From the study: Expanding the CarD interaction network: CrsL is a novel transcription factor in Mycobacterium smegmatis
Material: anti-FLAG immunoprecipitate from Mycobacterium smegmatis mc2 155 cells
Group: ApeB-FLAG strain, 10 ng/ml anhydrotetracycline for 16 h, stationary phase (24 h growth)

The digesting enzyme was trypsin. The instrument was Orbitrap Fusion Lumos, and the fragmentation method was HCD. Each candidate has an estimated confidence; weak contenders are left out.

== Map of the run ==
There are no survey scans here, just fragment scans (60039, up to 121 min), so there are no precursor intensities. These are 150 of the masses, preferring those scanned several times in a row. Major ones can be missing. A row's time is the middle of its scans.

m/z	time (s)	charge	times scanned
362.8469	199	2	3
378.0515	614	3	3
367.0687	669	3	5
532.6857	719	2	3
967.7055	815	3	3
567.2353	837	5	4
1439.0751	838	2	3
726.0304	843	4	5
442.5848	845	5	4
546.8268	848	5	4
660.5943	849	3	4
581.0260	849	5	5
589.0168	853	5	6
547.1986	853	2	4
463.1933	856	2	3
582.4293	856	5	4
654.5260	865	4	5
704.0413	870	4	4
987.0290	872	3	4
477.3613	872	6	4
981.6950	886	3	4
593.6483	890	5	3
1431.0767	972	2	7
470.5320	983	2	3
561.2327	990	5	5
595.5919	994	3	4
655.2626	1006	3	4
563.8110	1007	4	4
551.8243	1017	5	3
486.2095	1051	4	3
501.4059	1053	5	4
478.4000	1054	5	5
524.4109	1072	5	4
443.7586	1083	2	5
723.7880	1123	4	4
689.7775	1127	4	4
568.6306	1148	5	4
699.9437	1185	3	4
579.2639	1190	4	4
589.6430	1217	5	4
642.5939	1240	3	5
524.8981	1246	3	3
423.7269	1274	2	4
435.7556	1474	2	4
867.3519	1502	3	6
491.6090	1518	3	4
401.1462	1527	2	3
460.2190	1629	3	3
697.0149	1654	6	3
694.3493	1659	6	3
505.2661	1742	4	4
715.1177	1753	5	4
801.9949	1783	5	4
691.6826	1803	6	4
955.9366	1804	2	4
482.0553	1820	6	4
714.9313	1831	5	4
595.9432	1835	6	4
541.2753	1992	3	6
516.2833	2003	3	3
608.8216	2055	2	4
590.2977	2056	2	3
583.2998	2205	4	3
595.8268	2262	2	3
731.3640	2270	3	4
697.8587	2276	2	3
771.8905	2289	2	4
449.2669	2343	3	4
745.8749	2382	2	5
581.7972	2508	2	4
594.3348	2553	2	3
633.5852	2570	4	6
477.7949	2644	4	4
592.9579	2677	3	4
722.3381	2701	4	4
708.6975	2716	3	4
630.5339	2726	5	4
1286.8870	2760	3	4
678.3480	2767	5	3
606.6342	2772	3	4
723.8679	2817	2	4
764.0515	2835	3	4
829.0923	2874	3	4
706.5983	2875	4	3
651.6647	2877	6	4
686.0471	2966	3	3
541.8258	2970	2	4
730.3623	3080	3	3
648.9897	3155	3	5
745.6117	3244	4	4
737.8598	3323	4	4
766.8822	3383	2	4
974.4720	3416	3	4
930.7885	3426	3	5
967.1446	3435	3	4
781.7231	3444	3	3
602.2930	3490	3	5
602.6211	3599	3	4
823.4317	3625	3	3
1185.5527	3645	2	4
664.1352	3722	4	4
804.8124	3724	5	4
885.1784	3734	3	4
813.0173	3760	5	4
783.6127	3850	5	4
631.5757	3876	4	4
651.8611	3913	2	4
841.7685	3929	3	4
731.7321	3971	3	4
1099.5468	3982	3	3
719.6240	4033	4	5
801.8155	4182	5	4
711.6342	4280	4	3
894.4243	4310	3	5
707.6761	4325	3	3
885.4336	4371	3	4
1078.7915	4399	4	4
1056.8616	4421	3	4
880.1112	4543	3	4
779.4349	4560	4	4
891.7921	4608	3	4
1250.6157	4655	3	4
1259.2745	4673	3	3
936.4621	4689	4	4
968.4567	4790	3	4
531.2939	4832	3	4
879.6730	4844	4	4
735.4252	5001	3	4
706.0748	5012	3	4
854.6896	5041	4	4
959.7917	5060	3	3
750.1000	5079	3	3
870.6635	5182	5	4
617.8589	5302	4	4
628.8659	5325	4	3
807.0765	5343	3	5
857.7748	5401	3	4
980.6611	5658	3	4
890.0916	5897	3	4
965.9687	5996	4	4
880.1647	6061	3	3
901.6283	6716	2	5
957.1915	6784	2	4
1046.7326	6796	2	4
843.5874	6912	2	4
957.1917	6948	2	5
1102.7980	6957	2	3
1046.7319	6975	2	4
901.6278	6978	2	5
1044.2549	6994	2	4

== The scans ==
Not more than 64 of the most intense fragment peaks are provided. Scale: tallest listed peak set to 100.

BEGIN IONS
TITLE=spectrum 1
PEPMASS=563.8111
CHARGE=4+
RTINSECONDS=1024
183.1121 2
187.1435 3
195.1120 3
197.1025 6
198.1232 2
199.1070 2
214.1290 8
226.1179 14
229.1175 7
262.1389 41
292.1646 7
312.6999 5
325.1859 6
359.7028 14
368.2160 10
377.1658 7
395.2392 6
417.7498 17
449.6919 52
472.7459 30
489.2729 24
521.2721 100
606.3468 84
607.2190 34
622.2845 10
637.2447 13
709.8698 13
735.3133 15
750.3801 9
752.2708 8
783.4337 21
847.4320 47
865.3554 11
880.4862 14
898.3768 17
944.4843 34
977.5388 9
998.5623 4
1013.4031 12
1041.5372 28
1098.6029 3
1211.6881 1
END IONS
Identified fragments:
| m/z | ion |
|---|---|
| 622.2845 | y5+ |
| 750.3801 | y6+ +K |
| 847.4320 | y7+ +P |
| 944.4843 | y8+ +P |
| 472.7459 | y8++ |
| 1041.5372 | y9+ +P |
| 521.2721 | y9++ |
| 709.8698 | y12++ +YTI |
| 214.1290 | b2+ +GR |
| 368.2160 | b7++ |
| 417.7498 | b8++ +V |
| 1098.6029 | b10+ +YT |
| 1211.6881 | b11+ +I |
| 606.3468 | b11++ |
| 880.4862 | b16++ |
| 783.4337 | y7-CH4SO+ |
| 977.5388 | y9-CH4SO+ |
| 489.2729 | y9-CH4SO++ |
| 197.1025 | b2-NH3+ |
| 359.7028 | b7-NH3++ |
| 195.1120 | int. PP |
| 198.1232 | int. PQ-CO |
| 226.1179 | int. PQ |
| 292.1646 | int. PPP |
| 325.1859 | int. PQV |
First choice: GRPKAPQVYTIPPPKEQM[Oxidation]AK, probability 0.99

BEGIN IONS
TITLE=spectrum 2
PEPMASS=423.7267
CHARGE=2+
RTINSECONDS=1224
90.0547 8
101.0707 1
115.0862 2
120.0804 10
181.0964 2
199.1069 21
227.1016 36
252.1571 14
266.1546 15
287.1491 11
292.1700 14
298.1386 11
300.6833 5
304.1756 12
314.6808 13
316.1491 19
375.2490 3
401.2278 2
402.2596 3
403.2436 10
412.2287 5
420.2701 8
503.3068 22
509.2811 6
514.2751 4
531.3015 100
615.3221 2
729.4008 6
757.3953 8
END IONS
Identified fragments:
| m/z | ion |
|---|---|
| 90.0547 | y1+ +A |
| 316.1491 | y3+ +PE |
| 304.1756 | b2+ +FR |
| 403.2436 | b3+ +V |
| 531.3015 | b4+ +Q |
| 266.1546 | b4++ |
| 314.6808 | b5++ +P |
| 757.3953 | b6+ +E |
| 298.1386 | y3-H2O+ |
| 287.1491 | b2-NH3+ |
| 514.2751 | b4-NH3+ |
| 375.2490 | a3+ |
| 503.3068 | a4+ |
| 729.4008 | a6+ |
| 199.1069 | int. PE-CO |
| 227.1016 | int. PE |
| 101.0707 | imm Q |
| 120.0804 | imm F |
First choice: FRVQPEA, probability 0.99
From: Nitrilase/cyanide hydratase and apolipoprotein N-acyltransferase (MSMEG_3347, A0QXL6)

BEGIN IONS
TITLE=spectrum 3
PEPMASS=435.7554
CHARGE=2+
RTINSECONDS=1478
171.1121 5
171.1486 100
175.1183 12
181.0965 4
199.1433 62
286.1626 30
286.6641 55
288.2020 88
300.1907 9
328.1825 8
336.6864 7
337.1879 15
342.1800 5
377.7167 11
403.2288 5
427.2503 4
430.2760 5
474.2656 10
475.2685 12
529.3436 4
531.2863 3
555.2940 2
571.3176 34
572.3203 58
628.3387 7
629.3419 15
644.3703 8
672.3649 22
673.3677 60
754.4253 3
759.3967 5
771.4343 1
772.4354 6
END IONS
Identified fragments:
| m/z | ion |
|---|---|
| 175.1183 | y1+ +R |
| 288.2020 | y2+ +L |
| 403.2288 | y3+ +D |
| 474.2656 | y4+ +A |
| 571.3176 | y5+ +P |
| 286.1626 | y5++ |
| 672.3649 | y6+ +T |
| 336.6864 | y6++ |
| 771.4343 | y7+ +V |
| 199.1433 | b2+ +VV |
| 300.1907 | b3+ +T |
| 171.1486 | a2+ |
First choice: VVTPADLR, probability 0.99
From: LGFP repeat protein (MSMEG_2739, A0QVY4)

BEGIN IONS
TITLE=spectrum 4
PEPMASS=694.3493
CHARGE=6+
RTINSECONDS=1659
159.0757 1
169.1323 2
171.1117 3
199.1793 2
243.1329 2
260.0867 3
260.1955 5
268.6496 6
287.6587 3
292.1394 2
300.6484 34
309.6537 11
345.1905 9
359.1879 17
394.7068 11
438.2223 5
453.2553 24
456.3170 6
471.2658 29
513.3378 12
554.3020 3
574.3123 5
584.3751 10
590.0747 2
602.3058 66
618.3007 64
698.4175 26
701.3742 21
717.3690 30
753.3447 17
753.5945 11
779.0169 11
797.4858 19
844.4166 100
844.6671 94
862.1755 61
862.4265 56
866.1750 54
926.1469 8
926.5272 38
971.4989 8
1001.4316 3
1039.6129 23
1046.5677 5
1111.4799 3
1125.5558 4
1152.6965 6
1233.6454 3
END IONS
Identified fragments:
| m/z | ion |
|---|---|
| 260.1955 | y2+ +LK |
| 456.3170 | y4+ +PV |
| 513.3378 | y5+ +G |
| 584.3751 | y6+ +A |
| 698.4175 | y7+ +N |
| 797.4858 | y8+ +V |
| 926.5272 | y9+ +E |
| 1039.6129 | y10+ +I |
| 1152.6965 | y11+ +L |
| 1046.5677 | y19++ |
| 1233.6454 | y22++ +PNY |
| 971.4989 | y26+++ |
| 471.2658 | b5+ |
| 618.3007 | b6+ +M[Oxidation] |
| 309.6537 | b6++ |
| 717.3690 | b7+ +V |
| 359.1879 | b7++ |
| 394.7068 | b8++ +A |
| 438.2223 | b9++ +S |
| 453.2553 | b5-H2O+ |
| 554.3020 | b6-CH4SO+ |
| 300.6484 | b6-H2O++ |
| 159.0757 | int. AS |
| 171.1117 | int. VA |
| 243.1329 | int. IE |
| 260.0867 | int. SGD |
| 292.1394 | int. PGH |
First choice: RVAGSM[Oxidation]VASGDMAHATHPNYPERHEPGHLIEVNAGPVLK, probability 0.85; or none of these, probability 0.15
From: Probable M18 family aminopeptidase 2 (apeB, I7FLC6)

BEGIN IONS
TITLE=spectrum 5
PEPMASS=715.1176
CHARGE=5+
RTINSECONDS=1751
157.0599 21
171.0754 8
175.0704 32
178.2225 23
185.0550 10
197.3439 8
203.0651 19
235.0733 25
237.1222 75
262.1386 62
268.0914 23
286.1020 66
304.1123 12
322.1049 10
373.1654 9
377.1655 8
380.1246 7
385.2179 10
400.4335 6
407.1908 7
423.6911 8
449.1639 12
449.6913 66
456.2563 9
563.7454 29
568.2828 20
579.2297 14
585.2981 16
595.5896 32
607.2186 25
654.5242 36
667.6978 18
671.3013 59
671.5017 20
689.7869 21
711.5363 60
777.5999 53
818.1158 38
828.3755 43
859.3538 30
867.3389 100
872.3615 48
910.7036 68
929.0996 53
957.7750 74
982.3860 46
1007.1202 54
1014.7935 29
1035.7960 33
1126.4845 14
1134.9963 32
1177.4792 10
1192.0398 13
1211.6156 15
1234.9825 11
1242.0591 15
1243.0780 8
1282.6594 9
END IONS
Identified fragments:
| m/z | ion |
|---|---|
| 385.2179 | y3+ +THK |
| 456.2563 | y4+ +A |
| 585.2981 | y5+ +E |
| 373.1654 | y6++ +C[Carbamidomethyl] |
| 423.6911 | y7++ +T |
| 1134.9963 | y18++ |
| 1242.0591 | y20++ +TL |
| 828.3755 | y20+++ |
| 957.7750 | y24+++ |
| 1035.7960 | y26+++ +SM[Oxidation] |
| 203.0651 | b2+ +DS |
| 304.1123 | b3+ +T |
| 1126.4845 | y18-NH3++ |
| 185.0550 | b2-H2O+ |
| 286.1020 | b3-H2O+ |
| 449.1639 | b4-H2O+ |
| 175.0704 | a2+ |
| 322.1049 | int. SM[Oxidation]S |
First choice: DSTYSM[Oxidation]SSTLTLTKDEYERHNSYTC[Carbamidomethyl]EATHK, probability 0.90

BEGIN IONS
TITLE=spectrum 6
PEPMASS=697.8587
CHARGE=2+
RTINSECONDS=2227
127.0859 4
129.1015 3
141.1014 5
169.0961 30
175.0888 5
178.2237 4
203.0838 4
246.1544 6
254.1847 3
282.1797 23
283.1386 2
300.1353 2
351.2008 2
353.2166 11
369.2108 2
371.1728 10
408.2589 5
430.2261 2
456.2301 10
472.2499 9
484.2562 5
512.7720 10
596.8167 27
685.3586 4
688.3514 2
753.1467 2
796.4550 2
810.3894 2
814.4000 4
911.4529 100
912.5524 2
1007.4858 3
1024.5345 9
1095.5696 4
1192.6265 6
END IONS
Identified fragments:
| m/z | ion |
|---|---|
| 246.1544 | y2+ +AR |
| 472.2499 | y4+ +PE |
| 685.3586 | y6+ +NV |
| 814.4000 | y7+ +E |
| 911.4529 | y8+ +P |
| 456.2301 | y8++ |
| 1024.5345 | y9+ +L |
| 512.7720 | y9++ |
| 1095.5696 | y10+ +A |
| 1192.6265 | y11+ +P |
| 596.8167 | y11++ |
| 203.0838 | b2+ +AM |
| 300.1353 | b3+ +P |
| 371.1728 | b4+ +A |
| 484.2562 | b5+ +L |
| 175.0888 | a2+ |
| 141.1014 | int. PA-CO |
| 169.0961 | int. PA |
| 282.1797 | int. PAL |
First choice: AMPALPENVPEAR, probability 0.99
From: DNA-binding response regulator PhoP (phoP, A0R4L1)

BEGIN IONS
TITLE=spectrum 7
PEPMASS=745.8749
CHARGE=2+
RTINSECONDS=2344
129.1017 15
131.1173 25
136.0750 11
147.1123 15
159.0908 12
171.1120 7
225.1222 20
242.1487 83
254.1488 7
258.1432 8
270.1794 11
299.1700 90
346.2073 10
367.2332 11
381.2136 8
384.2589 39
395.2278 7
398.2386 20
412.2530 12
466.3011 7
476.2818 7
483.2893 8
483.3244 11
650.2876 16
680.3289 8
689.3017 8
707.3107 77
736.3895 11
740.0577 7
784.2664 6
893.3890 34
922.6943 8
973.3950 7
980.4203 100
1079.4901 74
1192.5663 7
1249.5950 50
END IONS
Identified fragments:
| m/z | ion |
|---|---|
| 147.1123 | y1+ +K |
| 346.2073 | y3+ +AQ |
| 650.2876 | y6+ +SGC[Carbamidomethyl] |
| 707.3107 | y7+ +G |
| 893.3890 | y8+ +W |
| 980.4203 | y9+ +S |
| 1079.4901 | y10+ +V |
| 1192.5663 | y11+ +I |
| 1249.5950 | y12+ +G |
| 242.1487 | b2+ +LQ |
| 299.1700 | b3+ +G |
| 412.2530 | b4+ +I |
| 129.1017 | y1-H2O+ |
| 258.1432 | y2-NH3+ |
| 689.3017 | y7-H2O+ |
| 680.3289 | y13-H2O++ |
| 225.1222 | b2-NH3+ |
| 395.2278 | b4-NH3+ |
| 384.2589 | a4+ |
| 171.1120 | int. GI |
| 270.1794 | int. GIV |
| 398.2386 | int. QGIV |
| 159.0908 | imm W |
First choice: LQGIVSWGSGC[Carbamidomethyl]AQK, probability 0.99
From: Serine protease 1 (PRSS1, P00760, Bos taurus), a common contaminant

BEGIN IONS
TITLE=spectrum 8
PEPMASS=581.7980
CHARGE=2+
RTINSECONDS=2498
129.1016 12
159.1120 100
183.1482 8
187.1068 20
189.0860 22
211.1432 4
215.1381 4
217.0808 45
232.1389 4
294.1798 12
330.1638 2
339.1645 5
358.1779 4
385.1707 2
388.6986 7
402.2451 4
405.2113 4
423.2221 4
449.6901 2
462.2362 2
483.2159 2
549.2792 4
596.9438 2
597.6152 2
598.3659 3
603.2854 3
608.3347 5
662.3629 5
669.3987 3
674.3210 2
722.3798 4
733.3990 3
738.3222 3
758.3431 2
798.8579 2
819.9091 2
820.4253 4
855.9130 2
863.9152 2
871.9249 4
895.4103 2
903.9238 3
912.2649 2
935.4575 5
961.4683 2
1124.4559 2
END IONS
Identified fragments:
| m/z | ion |
|---|---|
| 232.1389 | y2+ +GR |
| 402.2451 | y4+ +GL |
| 549.2792 | y5+ +M[Oxidation] |
| 662.3629 | y6+ +L |
| 733.3990 | y7+ +A |
| 820.4253 | y8+ +S |
| 935.4575 | y9+ +D |
| 598.3659 | y6-CH4SO+ |
| 669.3987 | y7-CH4SO+ |
| 483.2159 | b6-H2O+ |
First choice: GGIDSALM[Oxidation]GLGR, probability 0.90
From: Pre-mycofactocin synthase (mftD, A0QSB9)

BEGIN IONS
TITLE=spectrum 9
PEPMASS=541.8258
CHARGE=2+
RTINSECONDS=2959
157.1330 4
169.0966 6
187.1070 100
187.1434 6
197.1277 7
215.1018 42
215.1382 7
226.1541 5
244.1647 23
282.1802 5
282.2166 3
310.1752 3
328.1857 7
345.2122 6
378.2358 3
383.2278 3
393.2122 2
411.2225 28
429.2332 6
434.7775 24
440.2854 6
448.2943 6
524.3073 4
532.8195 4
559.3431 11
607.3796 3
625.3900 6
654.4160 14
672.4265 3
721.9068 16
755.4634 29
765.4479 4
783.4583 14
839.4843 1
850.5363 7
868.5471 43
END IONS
Identified fragments:
| m/z | ion |
|---|---|
| 244.1647 | y2+ +PK |
| 345.2122 | y3+ +T |
| 559.3431 | y5+ +TL |
| 672.4265 | y6+ +I |
| 755.4634 | y7+ +T[Dehydrated] |
| 378.2358 | y7++ |
| 868.5471 | y8+ +L |
| 434.7775 | y8++ |
| 215.1018 | b2+ +DV |
| 328.1857 | b3+ +L |
| 411.2225 | b4+ +T[Dehydrated] |
| 524.3073 | b5+ +I |
| 839.4843 | b8+ +TLT |
| 226.1541 | y2-H2O+ |
| 440.2854 | y4-H2O+ |
| 654.4160 | y6-H2O+ |
| 850.5363 | y8-H2O+ |
| 310.1752 | b3-H2O+ |
| 393.2122 | b4-H2O+ |
| 187.1070 | a2+ |
| 383.2278 | a4+ |
| 532.8195 | parent-H2O++ |
| 187.1434 | int. IT-CO |
| 197.1277 | int. LT[Dehydrated] |
| 215.1382 | int. IT |
First choice: DVLT[Dehydrated]ITLTPK, probability 0.75; or DVLTIT[Dehydrated]LTPK, probability 0.05; or none of these, probability 0.20
The fragments leave the site open.

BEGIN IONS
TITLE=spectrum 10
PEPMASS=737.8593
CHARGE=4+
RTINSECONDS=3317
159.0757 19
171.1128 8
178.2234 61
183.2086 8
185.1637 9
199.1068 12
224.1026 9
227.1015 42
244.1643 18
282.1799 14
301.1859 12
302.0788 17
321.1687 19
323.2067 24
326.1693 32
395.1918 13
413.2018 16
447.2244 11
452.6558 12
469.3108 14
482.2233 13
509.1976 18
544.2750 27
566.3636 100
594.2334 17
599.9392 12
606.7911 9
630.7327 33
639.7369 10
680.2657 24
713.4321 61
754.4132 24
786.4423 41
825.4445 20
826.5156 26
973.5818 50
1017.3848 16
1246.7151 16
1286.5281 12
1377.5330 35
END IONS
Identified fragments:
| m/z | ion |
|---|---|
| 244.1643 | y2+ +PK |
| 469.3108 | y4+ +PK |
| 566.3636 | y5+ +P |
| 713.4321 | y6+ +F |
| 826.5156 | y7+ +I |
| 973.5818 | y8+ +F |
| 1246.7151 | y11+ +SSV |
| 786.4423 | y14++ +PEV |
| 302.0788 | b2+ +[Delta:H(2)C(2)]-DC[Carbamidomethyl] |
| 452.6558 | b7++ |
| 1017.3848 | b8+ +I |
| 509.1976 | b8++ |
| 639.7369 | b10++ +C[Carbamidomethyl]T |
| 1377.5330 | b11+ +V |
| 630.7327 | b10-H2O++ |
| 680.2657 | b11-H2O++ |
| 199.1068 | int. PE-CO |
| 227.1015 | int. PE |
| 323.2067 | int. PPK |
| 326.1693 | int. VPE |
| 413.2018 | int. PEVS |
First choice: [Delta:H(2)C(2)]-DC[Carbamidomethyl]GC[Carbamidomethyl]KPC[Carbamidomethyl]IC[Carbamidomethyl]TVPEVSSVFIFPPKPK, probability 0.80; or none of these, probability 0.20

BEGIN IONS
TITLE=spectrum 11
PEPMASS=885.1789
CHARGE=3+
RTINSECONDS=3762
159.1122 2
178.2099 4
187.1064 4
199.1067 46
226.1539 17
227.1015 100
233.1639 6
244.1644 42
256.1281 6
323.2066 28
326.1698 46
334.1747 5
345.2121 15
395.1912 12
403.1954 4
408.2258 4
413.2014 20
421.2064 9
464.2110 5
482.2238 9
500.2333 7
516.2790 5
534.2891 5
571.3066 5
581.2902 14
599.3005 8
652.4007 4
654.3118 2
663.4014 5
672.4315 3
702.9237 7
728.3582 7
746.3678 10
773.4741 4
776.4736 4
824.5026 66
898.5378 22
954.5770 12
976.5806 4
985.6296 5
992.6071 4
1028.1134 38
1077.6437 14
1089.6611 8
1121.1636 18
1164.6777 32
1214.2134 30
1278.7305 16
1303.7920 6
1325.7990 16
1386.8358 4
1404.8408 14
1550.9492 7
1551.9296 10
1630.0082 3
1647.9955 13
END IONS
Identified fragments:
| m/z | ion |
|---|---|
| 244.1644 | y2+ +PK |
| 345.2121 | y3+ +T |
| 672.4315 | y6+ +ITL |
| 773.4741 | y7+ +T |
| 985.6296 | y9+ +VL |
| 1325.7990 | y12+ +PKD |
| 663.4014 | y12++ |
| 1550.9492 | y14+ +PK |
| 1647.9955 | y15+ +P |
| 824.5026 | y15++ |
| 954.5770 | y17++ +IF |
| 1028.1134 | y18++ +F |
| 1077.6437 | y19++ +V |
| 1121.1636 | y20++ +S |
| 1164.6777 | y21++ +S |
| 1214.2134 | y22++ +V |
| 1278.7305 | y23++ +E |
| 227.1015 | b2+ +PE |
| 326.1698 | b3+ +V |
| 413.2014 | b4+ +S |
| 500.2333 | b5+ +S |
| 599.3005 | b6+ +V |
| 746.3678 | b7+ +F |
| 226.1539 | y2-H2O+ |
| 395.1912 | b4-H2O+ |
| 482.2238 | b5-H2O+ |
| 581.2902 | b6-H2O+ |
| 728.3582 | b7-H2O+ |
| 199.1067 | a2+ |
| 571.3066 | a6+ |
| 159.1122 | int. VS-CO |
| 187.1064 | int. VS |
| 323.2066 | int. PPK |
| 334.1747 | int. SVF |
| 408.2258 | int. FIF |
| 421.2064 | int. SSVF |
First choice: PEVSSVFIFPPKPKDVLTITLTPK, probability 0.99

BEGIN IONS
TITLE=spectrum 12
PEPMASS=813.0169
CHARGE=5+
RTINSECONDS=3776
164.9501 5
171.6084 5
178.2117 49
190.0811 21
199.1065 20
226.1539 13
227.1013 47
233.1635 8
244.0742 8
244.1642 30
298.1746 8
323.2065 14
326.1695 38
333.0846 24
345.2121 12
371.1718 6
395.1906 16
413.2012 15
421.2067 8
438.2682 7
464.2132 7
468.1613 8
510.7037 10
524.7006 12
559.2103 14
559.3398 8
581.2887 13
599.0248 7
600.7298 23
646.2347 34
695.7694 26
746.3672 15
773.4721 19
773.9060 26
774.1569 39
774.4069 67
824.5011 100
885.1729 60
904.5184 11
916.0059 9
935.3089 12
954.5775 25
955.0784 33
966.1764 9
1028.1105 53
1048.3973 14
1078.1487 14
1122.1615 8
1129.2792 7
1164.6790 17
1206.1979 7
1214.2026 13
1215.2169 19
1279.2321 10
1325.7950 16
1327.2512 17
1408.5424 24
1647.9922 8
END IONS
Identified fragments:
| m/z | ion |
|---|---|
| 244.1642 | y2+ +PK |
| 345.2121 | y3+ +T |
| 559.3398 | y5+ +TL |
| 773.4721 | y7+ +TI |
| 1325.7950 | y12+ |
| 1647.9922 | y15+ +PPK |
| 824.5011 | y15++ |
| 599.0248 | y16+++ +F |
| 954.5775 | y17++ +I |
| 1028.1105 | y18++ +F |
| 1164.6790 | y21++ +SSV |
| 1214.2026 | y22++ +V |
| 1327.2512 | y24++ +PE |
| 885.1729 | y24+++ |
| 333.0846 | b2+ +[Carbamidomethyl]-DC[Carbamidomethyl] |
| 935.3089 | b7+ |
| 468.1613 | b7++ |
| 1048.3973 | b8+ +I |
| 524.7006 | b8++ |
| 1408.5424 | b11+ +C[Carbamidomethyl]TV |
| 226.1539 | y2-H2O+ |
| 646.2347 | b10-H2O++ |
| 695.7694 | b11-H2O++ |
| 199.1065 | int. TP |
| 227.1013 | int. PE |
| 298.1746 | int. TVP |
| 323.2065 | int. PPK |
| 326.1695 | int. VPE |
| 371.1718 | int. PC[Carbamidomethyl]I |
| 413.2012 | int. PEVS |
| 421.2067 | int. SSVF |
| 955.0784 | y17++ isotope |
First choice: [Carbamidomethyl]-DC[Carbamidomethyl]GC[Carbamidomethyl]KPC[Carbamidomethyl]IC[Carbamidomethyl]TVPEVSSVFIFPPKPKDVLTITLTPK, probability 0.35; or none of these, probability 0.65

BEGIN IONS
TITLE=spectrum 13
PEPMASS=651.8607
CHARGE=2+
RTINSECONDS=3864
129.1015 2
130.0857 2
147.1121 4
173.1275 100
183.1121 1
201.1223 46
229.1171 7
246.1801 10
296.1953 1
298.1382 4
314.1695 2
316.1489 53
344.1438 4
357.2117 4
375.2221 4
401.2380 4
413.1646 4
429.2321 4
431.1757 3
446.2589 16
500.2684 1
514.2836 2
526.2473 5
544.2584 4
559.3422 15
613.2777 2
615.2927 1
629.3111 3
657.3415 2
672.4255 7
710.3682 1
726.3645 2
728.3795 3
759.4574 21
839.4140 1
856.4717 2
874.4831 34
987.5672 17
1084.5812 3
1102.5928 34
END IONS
Identified fragments:
| m/z | ion |
|---|---|
| 147.1121 | y1+ +K |
| 246.1801 | y2+ +V |
| 375.2221 | y3+ +E |
| 446.2589 | y4+ +A |
| 559.3422 | y5+ +I |
| 672.4255 | y6+ +I |
| 759.4574 | y7+ +S |
| 874.4831 | y8+ +D |
| 987.5672 | y9+ +L |
| 1102.5928 | y10+ +D |
| 201.1223 | b2+ +SL |
| 316.1489 | b3+ +D |
| 429.2321 | b4+ +L |
| 544.2584 | b5+ +D |
| 129.1015 | y1-H2O+ |
| 130.0857 | y1-NH3+ |
| 357.2117 | y3-H2O+ |
| 856.4717 | y8-H2O+ |
| 1084.5812 | y10-H2O+ |
| 183.1121 | b2-H2O+ |
| 298.1382 | b3-H2O+ |
| 526.2473 | b5-H2O+ |
| 613.2777 | b6-H2O+ |
| 726.3645 | b7-H2O+ |
| 173.1275 | a2+ |
| 401.2380 | a4+ |
| 229.1171 | int. LD |
| 314.1695 | int. IAE |
| 344.1438 | int. DLD |
| 431.1757 | int. DLDS |
First choice: SLDLDSIIAEVK, probability 0.99
From: Keratin, type II cytoskeletal 1 (KRT1, P04264, Homo sapiens) (or a close relative), a common contaminant

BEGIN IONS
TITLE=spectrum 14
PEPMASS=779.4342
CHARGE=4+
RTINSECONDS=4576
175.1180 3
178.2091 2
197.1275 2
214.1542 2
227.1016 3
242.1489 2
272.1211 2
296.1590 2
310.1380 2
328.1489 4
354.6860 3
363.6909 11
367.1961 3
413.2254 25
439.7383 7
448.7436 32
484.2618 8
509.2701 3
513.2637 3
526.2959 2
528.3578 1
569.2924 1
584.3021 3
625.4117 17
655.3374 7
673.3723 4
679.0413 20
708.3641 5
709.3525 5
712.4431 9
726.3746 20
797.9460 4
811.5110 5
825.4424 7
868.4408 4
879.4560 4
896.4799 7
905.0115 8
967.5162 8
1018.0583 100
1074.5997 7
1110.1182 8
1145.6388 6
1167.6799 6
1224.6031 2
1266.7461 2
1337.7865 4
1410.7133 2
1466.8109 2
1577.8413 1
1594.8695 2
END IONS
Identified fragments:
| m/z | ion |
|---|---|
| 175.1180 | y1+ +R |
| 528.3578 | y4+ +PKK |
| 625.4117 | y5+ +P |
| 712.4431 | y6+ +S |
| 811.5110 | y7+ +V |
| 1167.6799 | y10+ +QEV |
| 1266.7461 | y11+ +V |
| 1337.7865 | y12+ +A |
| 1594.8695 | y14+ +QE |
| 797.9460 | y14++ |
| 905.0115 | y16++ +TI |
| 1018.0583 | y18++ +PE |
| 679.0413 | y18+++ |
| 1074.5997 | y19++ +L |
| 1110.1182 | y20++ +A |
| 1145.6388 | y21++ +A |
| 242.1489 | b2+ +QL |
| 526.2959 | b6+ |
| 655.3374 | b7+ +E |
| 726.3746 | b8+ +A |
| 825.4424 | b9+ +V |
| 896.4799 | b10+ +A |
| 967.5162 | b11+ +A |
| 296.1590 | b3-NH3+ |
| 367.1961 | b4-NH3+ |
| 509.2701 | b6-NH3+ |
| 708.3641 | b8-H2O+ |
| 709.3525 | b8-NH3+ |
| 879.4560 | b10-NH3+ |
| 214.1542 | a2+ |
| 227.1016 | int. PE |
| 272.1211 | int. AAE |
| 310.1380 | int. PET-H2O |
| 328.1489 | int. PET |
| 569.2924 | int. PETIQ |
First choice: QLAAAAEAVAALPETIQEAVQEVVSPPKKR, probability 0.99
From: Cell wall synthesis protein CwsA (cwsA, A0QNF5)

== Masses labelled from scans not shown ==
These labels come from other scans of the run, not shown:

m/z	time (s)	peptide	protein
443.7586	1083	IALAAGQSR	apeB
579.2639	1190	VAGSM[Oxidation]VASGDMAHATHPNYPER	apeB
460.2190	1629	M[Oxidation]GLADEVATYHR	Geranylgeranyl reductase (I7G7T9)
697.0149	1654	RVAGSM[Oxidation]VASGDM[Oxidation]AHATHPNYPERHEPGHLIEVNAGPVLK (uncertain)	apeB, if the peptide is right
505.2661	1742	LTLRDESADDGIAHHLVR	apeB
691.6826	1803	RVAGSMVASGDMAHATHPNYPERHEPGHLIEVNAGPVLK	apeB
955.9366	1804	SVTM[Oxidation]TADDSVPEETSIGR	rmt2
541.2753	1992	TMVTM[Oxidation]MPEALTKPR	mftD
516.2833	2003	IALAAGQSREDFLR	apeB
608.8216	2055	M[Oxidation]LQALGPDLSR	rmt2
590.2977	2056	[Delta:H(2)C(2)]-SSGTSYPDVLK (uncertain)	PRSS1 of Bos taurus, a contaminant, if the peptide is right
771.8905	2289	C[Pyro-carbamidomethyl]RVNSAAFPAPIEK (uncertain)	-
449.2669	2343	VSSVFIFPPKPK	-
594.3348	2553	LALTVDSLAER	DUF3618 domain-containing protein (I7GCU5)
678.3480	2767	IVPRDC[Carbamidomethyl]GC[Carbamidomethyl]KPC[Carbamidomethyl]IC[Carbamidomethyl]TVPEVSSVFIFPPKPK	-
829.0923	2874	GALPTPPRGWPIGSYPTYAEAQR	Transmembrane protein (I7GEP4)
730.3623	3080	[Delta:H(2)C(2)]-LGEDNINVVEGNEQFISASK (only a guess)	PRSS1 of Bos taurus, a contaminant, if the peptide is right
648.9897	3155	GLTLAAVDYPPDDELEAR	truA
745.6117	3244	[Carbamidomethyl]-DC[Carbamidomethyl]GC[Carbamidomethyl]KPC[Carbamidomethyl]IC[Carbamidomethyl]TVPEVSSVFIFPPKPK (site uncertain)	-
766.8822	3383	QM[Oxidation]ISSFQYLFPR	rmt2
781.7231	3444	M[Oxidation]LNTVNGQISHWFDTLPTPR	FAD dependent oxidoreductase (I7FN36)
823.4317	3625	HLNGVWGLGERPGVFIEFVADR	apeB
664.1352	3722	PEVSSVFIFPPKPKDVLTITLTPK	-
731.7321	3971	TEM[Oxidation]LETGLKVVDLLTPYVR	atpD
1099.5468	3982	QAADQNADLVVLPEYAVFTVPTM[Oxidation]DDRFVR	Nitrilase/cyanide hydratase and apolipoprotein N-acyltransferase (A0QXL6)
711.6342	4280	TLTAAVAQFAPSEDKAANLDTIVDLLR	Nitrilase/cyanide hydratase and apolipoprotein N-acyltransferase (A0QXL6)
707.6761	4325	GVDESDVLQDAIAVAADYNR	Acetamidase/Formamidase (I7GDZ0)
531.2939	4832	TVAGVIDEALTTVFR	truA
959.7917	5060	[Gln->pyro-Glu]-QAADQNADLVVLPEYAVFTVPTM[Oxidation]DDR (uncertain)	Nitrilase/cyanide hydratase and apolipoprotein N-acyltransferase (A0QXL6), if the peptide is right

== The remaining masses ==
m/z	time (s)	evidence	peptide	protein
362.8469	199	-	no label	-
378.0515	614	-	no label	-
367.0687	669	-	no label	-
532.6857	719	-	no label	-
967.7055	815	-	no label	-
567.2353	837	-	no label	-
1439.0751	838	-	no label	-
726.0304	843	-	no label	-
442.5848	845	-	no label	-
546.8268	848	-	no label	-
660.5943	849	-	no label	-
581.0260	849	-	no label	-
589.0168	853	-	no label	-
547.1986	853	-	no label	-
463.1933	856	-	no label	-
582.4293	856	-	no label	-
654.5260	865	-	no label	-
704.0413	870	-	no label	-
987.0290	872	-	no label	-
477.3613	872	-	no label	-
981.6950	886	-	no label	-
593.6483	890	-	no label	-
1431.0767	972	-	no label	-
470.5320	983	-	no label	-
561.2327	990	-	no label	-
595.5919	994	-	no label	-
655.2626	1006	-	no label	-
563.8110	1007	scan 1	GRPKAPQVYTIPPPKEQM[Oxidation]AK	-
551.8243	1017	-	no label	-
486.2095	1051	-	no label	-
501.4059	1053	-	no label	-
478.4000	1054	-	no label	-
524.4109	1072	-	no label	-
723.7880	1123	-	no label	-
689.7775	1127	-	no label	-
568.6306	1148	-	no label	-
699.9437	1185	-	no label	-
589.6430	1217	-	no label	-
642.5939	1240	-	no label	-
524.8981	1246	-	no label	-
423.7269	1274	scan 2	FRVQPEA	Nitrilase/cyanide hydratase and apolipoprotein N-acyltransferase (A0QXL6)
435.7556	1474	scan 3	VVTPADLR	LGFP repeat protein (A0QVY4)
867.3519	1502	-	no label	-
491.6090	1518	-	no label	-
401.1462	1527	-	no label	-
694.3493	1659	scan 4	RVAGSM[Oxidation]VASGDMAHATHPNYPERHEPGHLIEVNAGPVLK	apeB
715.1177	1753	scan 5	DSTYSM[Oxidation]SSTLTLTKDEYERHNSYTC[Carbamidomethyl]EATHK	-
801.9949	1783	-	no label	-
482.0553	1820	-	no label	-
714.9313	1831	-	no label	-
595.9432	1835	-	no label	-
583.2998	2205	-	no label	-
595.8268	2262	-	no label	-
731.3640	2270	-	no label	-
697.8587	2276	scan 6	AMPALPENVPEAR	phoP
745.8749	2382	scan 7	LQGIVSWGSGC[Carbamidomethyl]AQK	PRSS1 of Bos taurus, a contaminant
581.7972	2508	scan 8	GGIDSALM[Oxidation]GLGR	mftD
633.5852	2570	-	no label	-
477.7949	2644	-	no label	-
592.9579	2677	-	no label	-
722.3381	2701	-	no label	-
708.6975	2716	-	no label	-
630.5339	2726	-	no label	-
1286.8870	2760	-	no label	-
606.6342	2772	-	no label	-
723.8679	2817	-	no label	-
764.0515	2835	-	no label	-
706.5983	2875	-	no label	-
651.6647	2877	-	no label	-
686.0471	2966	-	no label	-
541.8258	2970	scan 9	DVLT[Dehydrated]ITLTPK (uncertain)	-
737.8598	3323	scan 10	[Delta:H(2)C(2)]-DC[Carbamidomethyl]GC[Carbamidomethyl]KPC[Carbamidomethyl]IC[Carbamidomethyl]TVPEVSSVFIFPPKPK (uncertain)	-
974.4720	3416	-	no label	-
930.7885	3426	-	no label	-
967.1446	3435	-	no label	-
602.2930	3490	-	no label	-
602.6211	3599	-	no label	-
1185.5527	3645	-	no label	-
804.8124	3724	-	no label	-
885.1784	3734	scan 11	PEVSSVFIFPPKPKDVLTITLTPK	-
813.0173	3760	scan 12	[Carbamidomethyl]-DC[Carbamidomethyl]GC[Carbamidomethyl]KPC[Carbamidomethyl]IC[Carbamidomethyl]TVPEVSSVFIFPPKPKDVLTITLTPK (only a guess)	-
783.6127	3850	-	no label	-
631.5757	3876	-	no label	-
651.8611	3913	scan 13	SLDLDSIIAEVK	KRT1 of Homo sapiens (or a close relative), a contaminant
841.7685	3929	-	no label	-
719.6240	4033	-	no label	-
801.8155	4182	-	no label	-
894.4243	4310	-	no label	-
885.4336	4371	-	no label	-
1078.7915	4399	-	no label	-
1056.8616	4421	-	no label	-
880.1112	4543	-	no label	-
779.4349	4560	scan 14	QLAAAAEAVAALPETIQEAVQEVVSPPKKR	cwsA
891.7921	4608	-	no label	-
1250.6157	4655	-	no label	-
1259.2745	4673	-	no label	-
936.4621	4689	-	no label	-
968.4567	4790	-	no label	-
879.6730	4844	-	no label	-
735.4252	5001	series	probably an ethoxylated polymer, one of a series 44.026 Da apart in neutral mass	-
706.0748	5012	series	probably an ethoxylated polymer, one of a series 44.026 Da apart in neutral mass	-
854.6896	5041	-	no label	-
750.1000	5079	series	probably an ethoxylated polymer, one of a series 44.026 Da apart in neutral mass	-
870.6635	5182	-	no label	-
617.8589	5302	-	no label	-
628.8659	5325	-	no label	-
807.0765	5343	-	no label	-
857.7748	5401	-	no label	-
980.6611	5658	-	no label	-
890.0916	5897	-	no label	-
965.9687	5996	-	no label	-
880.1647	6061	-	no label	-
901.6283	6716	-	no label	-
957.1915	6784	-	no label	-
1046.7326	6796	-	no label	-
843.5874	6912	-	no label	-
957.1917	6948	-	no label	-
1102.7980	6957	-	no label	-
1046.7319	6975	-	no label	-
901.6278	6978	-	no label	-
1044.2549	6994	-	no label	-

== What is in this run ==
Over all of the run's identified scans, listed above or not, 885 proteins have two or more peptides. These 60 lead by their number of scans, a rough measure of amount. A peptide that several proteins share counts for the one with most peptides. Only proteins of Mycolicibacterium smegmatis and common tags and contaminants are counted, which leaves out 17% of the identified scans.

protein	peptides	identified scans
Probable M18 family aminopeptidase 2 (apeB, I7FLC6)	127	604
Serine protease 1 (PRSS1, P00760, Bos taurus), a common contaminant	98	534
Nitrilase/cyanide hydratase and apolipoprotein N-acyltransferase (MSMEG_3347, A0QXL6)	36	122
Geranylgeranyl reductase (MSMEI_0998, I7G7T9)	43	103
Pyruvate dehydrogenase E1 component (aceE, A0R0B0)	63	97
Monooxygenase (MSMEG_1030, A0QR91)	52	91
Glycerol-3-phosphate dehydrogenase (MSMEG_6761, A0R730)	58	90
LGFP repeat protein (MSMEG_2739, A0QVY4)	46	87
Rmt2 (rmt2, Q2YHI2)	22	73
Galactofuranosyltransferase GlfT2 (glfT2, A0R628)	42	71
Glycerol kinase (glpK, I7FVN6)	46	70
Polyketide synthase (pks, Q3L885)	61	65
Fatty acid synthase (MSMEI_4637, I7GCU8)	63	64
Keratin, type II cytoskeletal 1 (KRT1, P04264, Homo sapiens), a common contaminant	40	63
ATP synthase subunit beta (atpD, A0R200)	35	63
DNA-directed RNA polymerase subunit beta' (rpoC, A0QS66)	54	58
FAD dependent oxidoreductase (MSMEI_6299, I7FN36)	42	57
ATP-dependent zinc metalloprotease FtsH (ftsH, I7GG40)	42	55
UPF0182 protein MSMEG_1959/MSMEI_1915 (MSMEG_1959, A0QTT7)	39	53
Conserved transmembrane ATP-binding protein ABC transporter (MSMEI_1603, I7G4H0)	38	53
Transcriptional regulator, CdaR, putative (MSMEG_4006, A0QZF4)	36	53
tRNA pseudouridine synthase A (truA, I7FGI9)	25	53
Elongation factor Tu (tuf, A0QS98)	30	49
ATP synthase subunit alpha (atpA, A0R202)	35	48
Hydrogenase-2, large subunit (hybC, A0QUM7)	34	48
Hexapeptide transferase family protein (MSMEI_1024, I7FB24)	28	48
3-oxoacyl-(Acyl-carrier-protein) synthase 1 KasA (kasA, I7FPP0)	24	47
Riboflavin biosynthesis protein RibBA (ribAB, I7GAE8)	35	46
Isocitrate dehydrogenase [NADP] (MSMEG_1654, A0QSZ3)	37	45
Beta-ketoadipyl CoA thiolase (MSMEG_5273, A0R2Y1)	28	45
Succinate dehydrogenase flavoprotein subunit (sdhA, I7FYK4)	33	44
Pre-mycofactocin synthase (mftD, A0QSB9)	21	44
Iron-sulfur-binding reductase (MSMEI_0673, I7FE09)	35	43
Short-chain dehydrogenase/reductase SDR (MSMEI_4090, I7FPA9)	24	43
Probable malate:quinone oxidoreductase (mqo, A0QVL2)	31	42
Keratin, type I cytoskeletal 10 (KRT10, P13645, Homo sapiens), a common contaminant	29	42
Flavin-binding monooxygenase (MSMEI_1992, I7FI54)	33	41
Adenosylhomocysteinase (ahcY, A4ZHR8)	31	41
Acyltransferase plsB1 (MSMEI_4586, I7FQL6)	37	40
ATP-dependent Clp protease ATP-binding subunit ClpC1 (clpC1, A0R574)	34	40
Cytochrome bc1 complex Rieske iron-sulfur subunit (qcrA, I7GD61)	29	40
AAA_3 ATPase associated with various cellular activities (MSMEI_3066, I7FDE1)	28	40
Rmt4 (rmt4, Q2YHI1)	26	40
Isoleucine--tRNA ligase (ileS, A0QX46)	38	39
Extracellular solute-binding protein, family protein 5, putative (MSMEG_0643, A0QQ65)	30	39
Propane 2-monooxygenase, hydroxylase component large subunit (mimA, A0QTU8)	29	39
Decaprenylphosphoryl-beta-D-ribose oxidase (dprE1, A0R607)	29	39
Keratin, type I cytoskeletal 9 (KRT9, P35527, Homo sapiens), a common contaminant	24	39
3-oxoacyl-acyl-carrier protein reductase FabG4 (fabG4, I7G1P3)	27	38
Ribonucleoside-diphosphate reductase subunit alpha 1 (nrdE1, P0CG99)	34	37
Decaprenylphosphoryl-2-keto-beta-D-erythro-pentose reductase (dprE2, A0R610)	20	37
Secreted protein (MSMEG_4210, A0QZZ9)	19	37
NADH:ubiquinone reductase (non-electrogenic) (ndh, A0QYD6)	29	36
Glycerol-3-phosphate dehydrogenase (MSMEG_1736, A0QT70)	28	36
Small ribosomal subunit protein uS3 (rpsC, A0QSD7)	24	35
Chaperonin GroEL 2 (groEL2, A0QQU5)	30	34
Glutamine--fructose-6-phosphate aminotransferase [isomerizing] (glmS, O68956)	28	34
NAD(P) transhydrogenase subunit alpha (MSMEI_0106, I7FCH0)	24	33
Polyketide synthase PKS13 (pks13, I7FMV0)	31	32
Trehalose monomycolate exporter MmpL3 (mmpL3, A0QP27)	30	32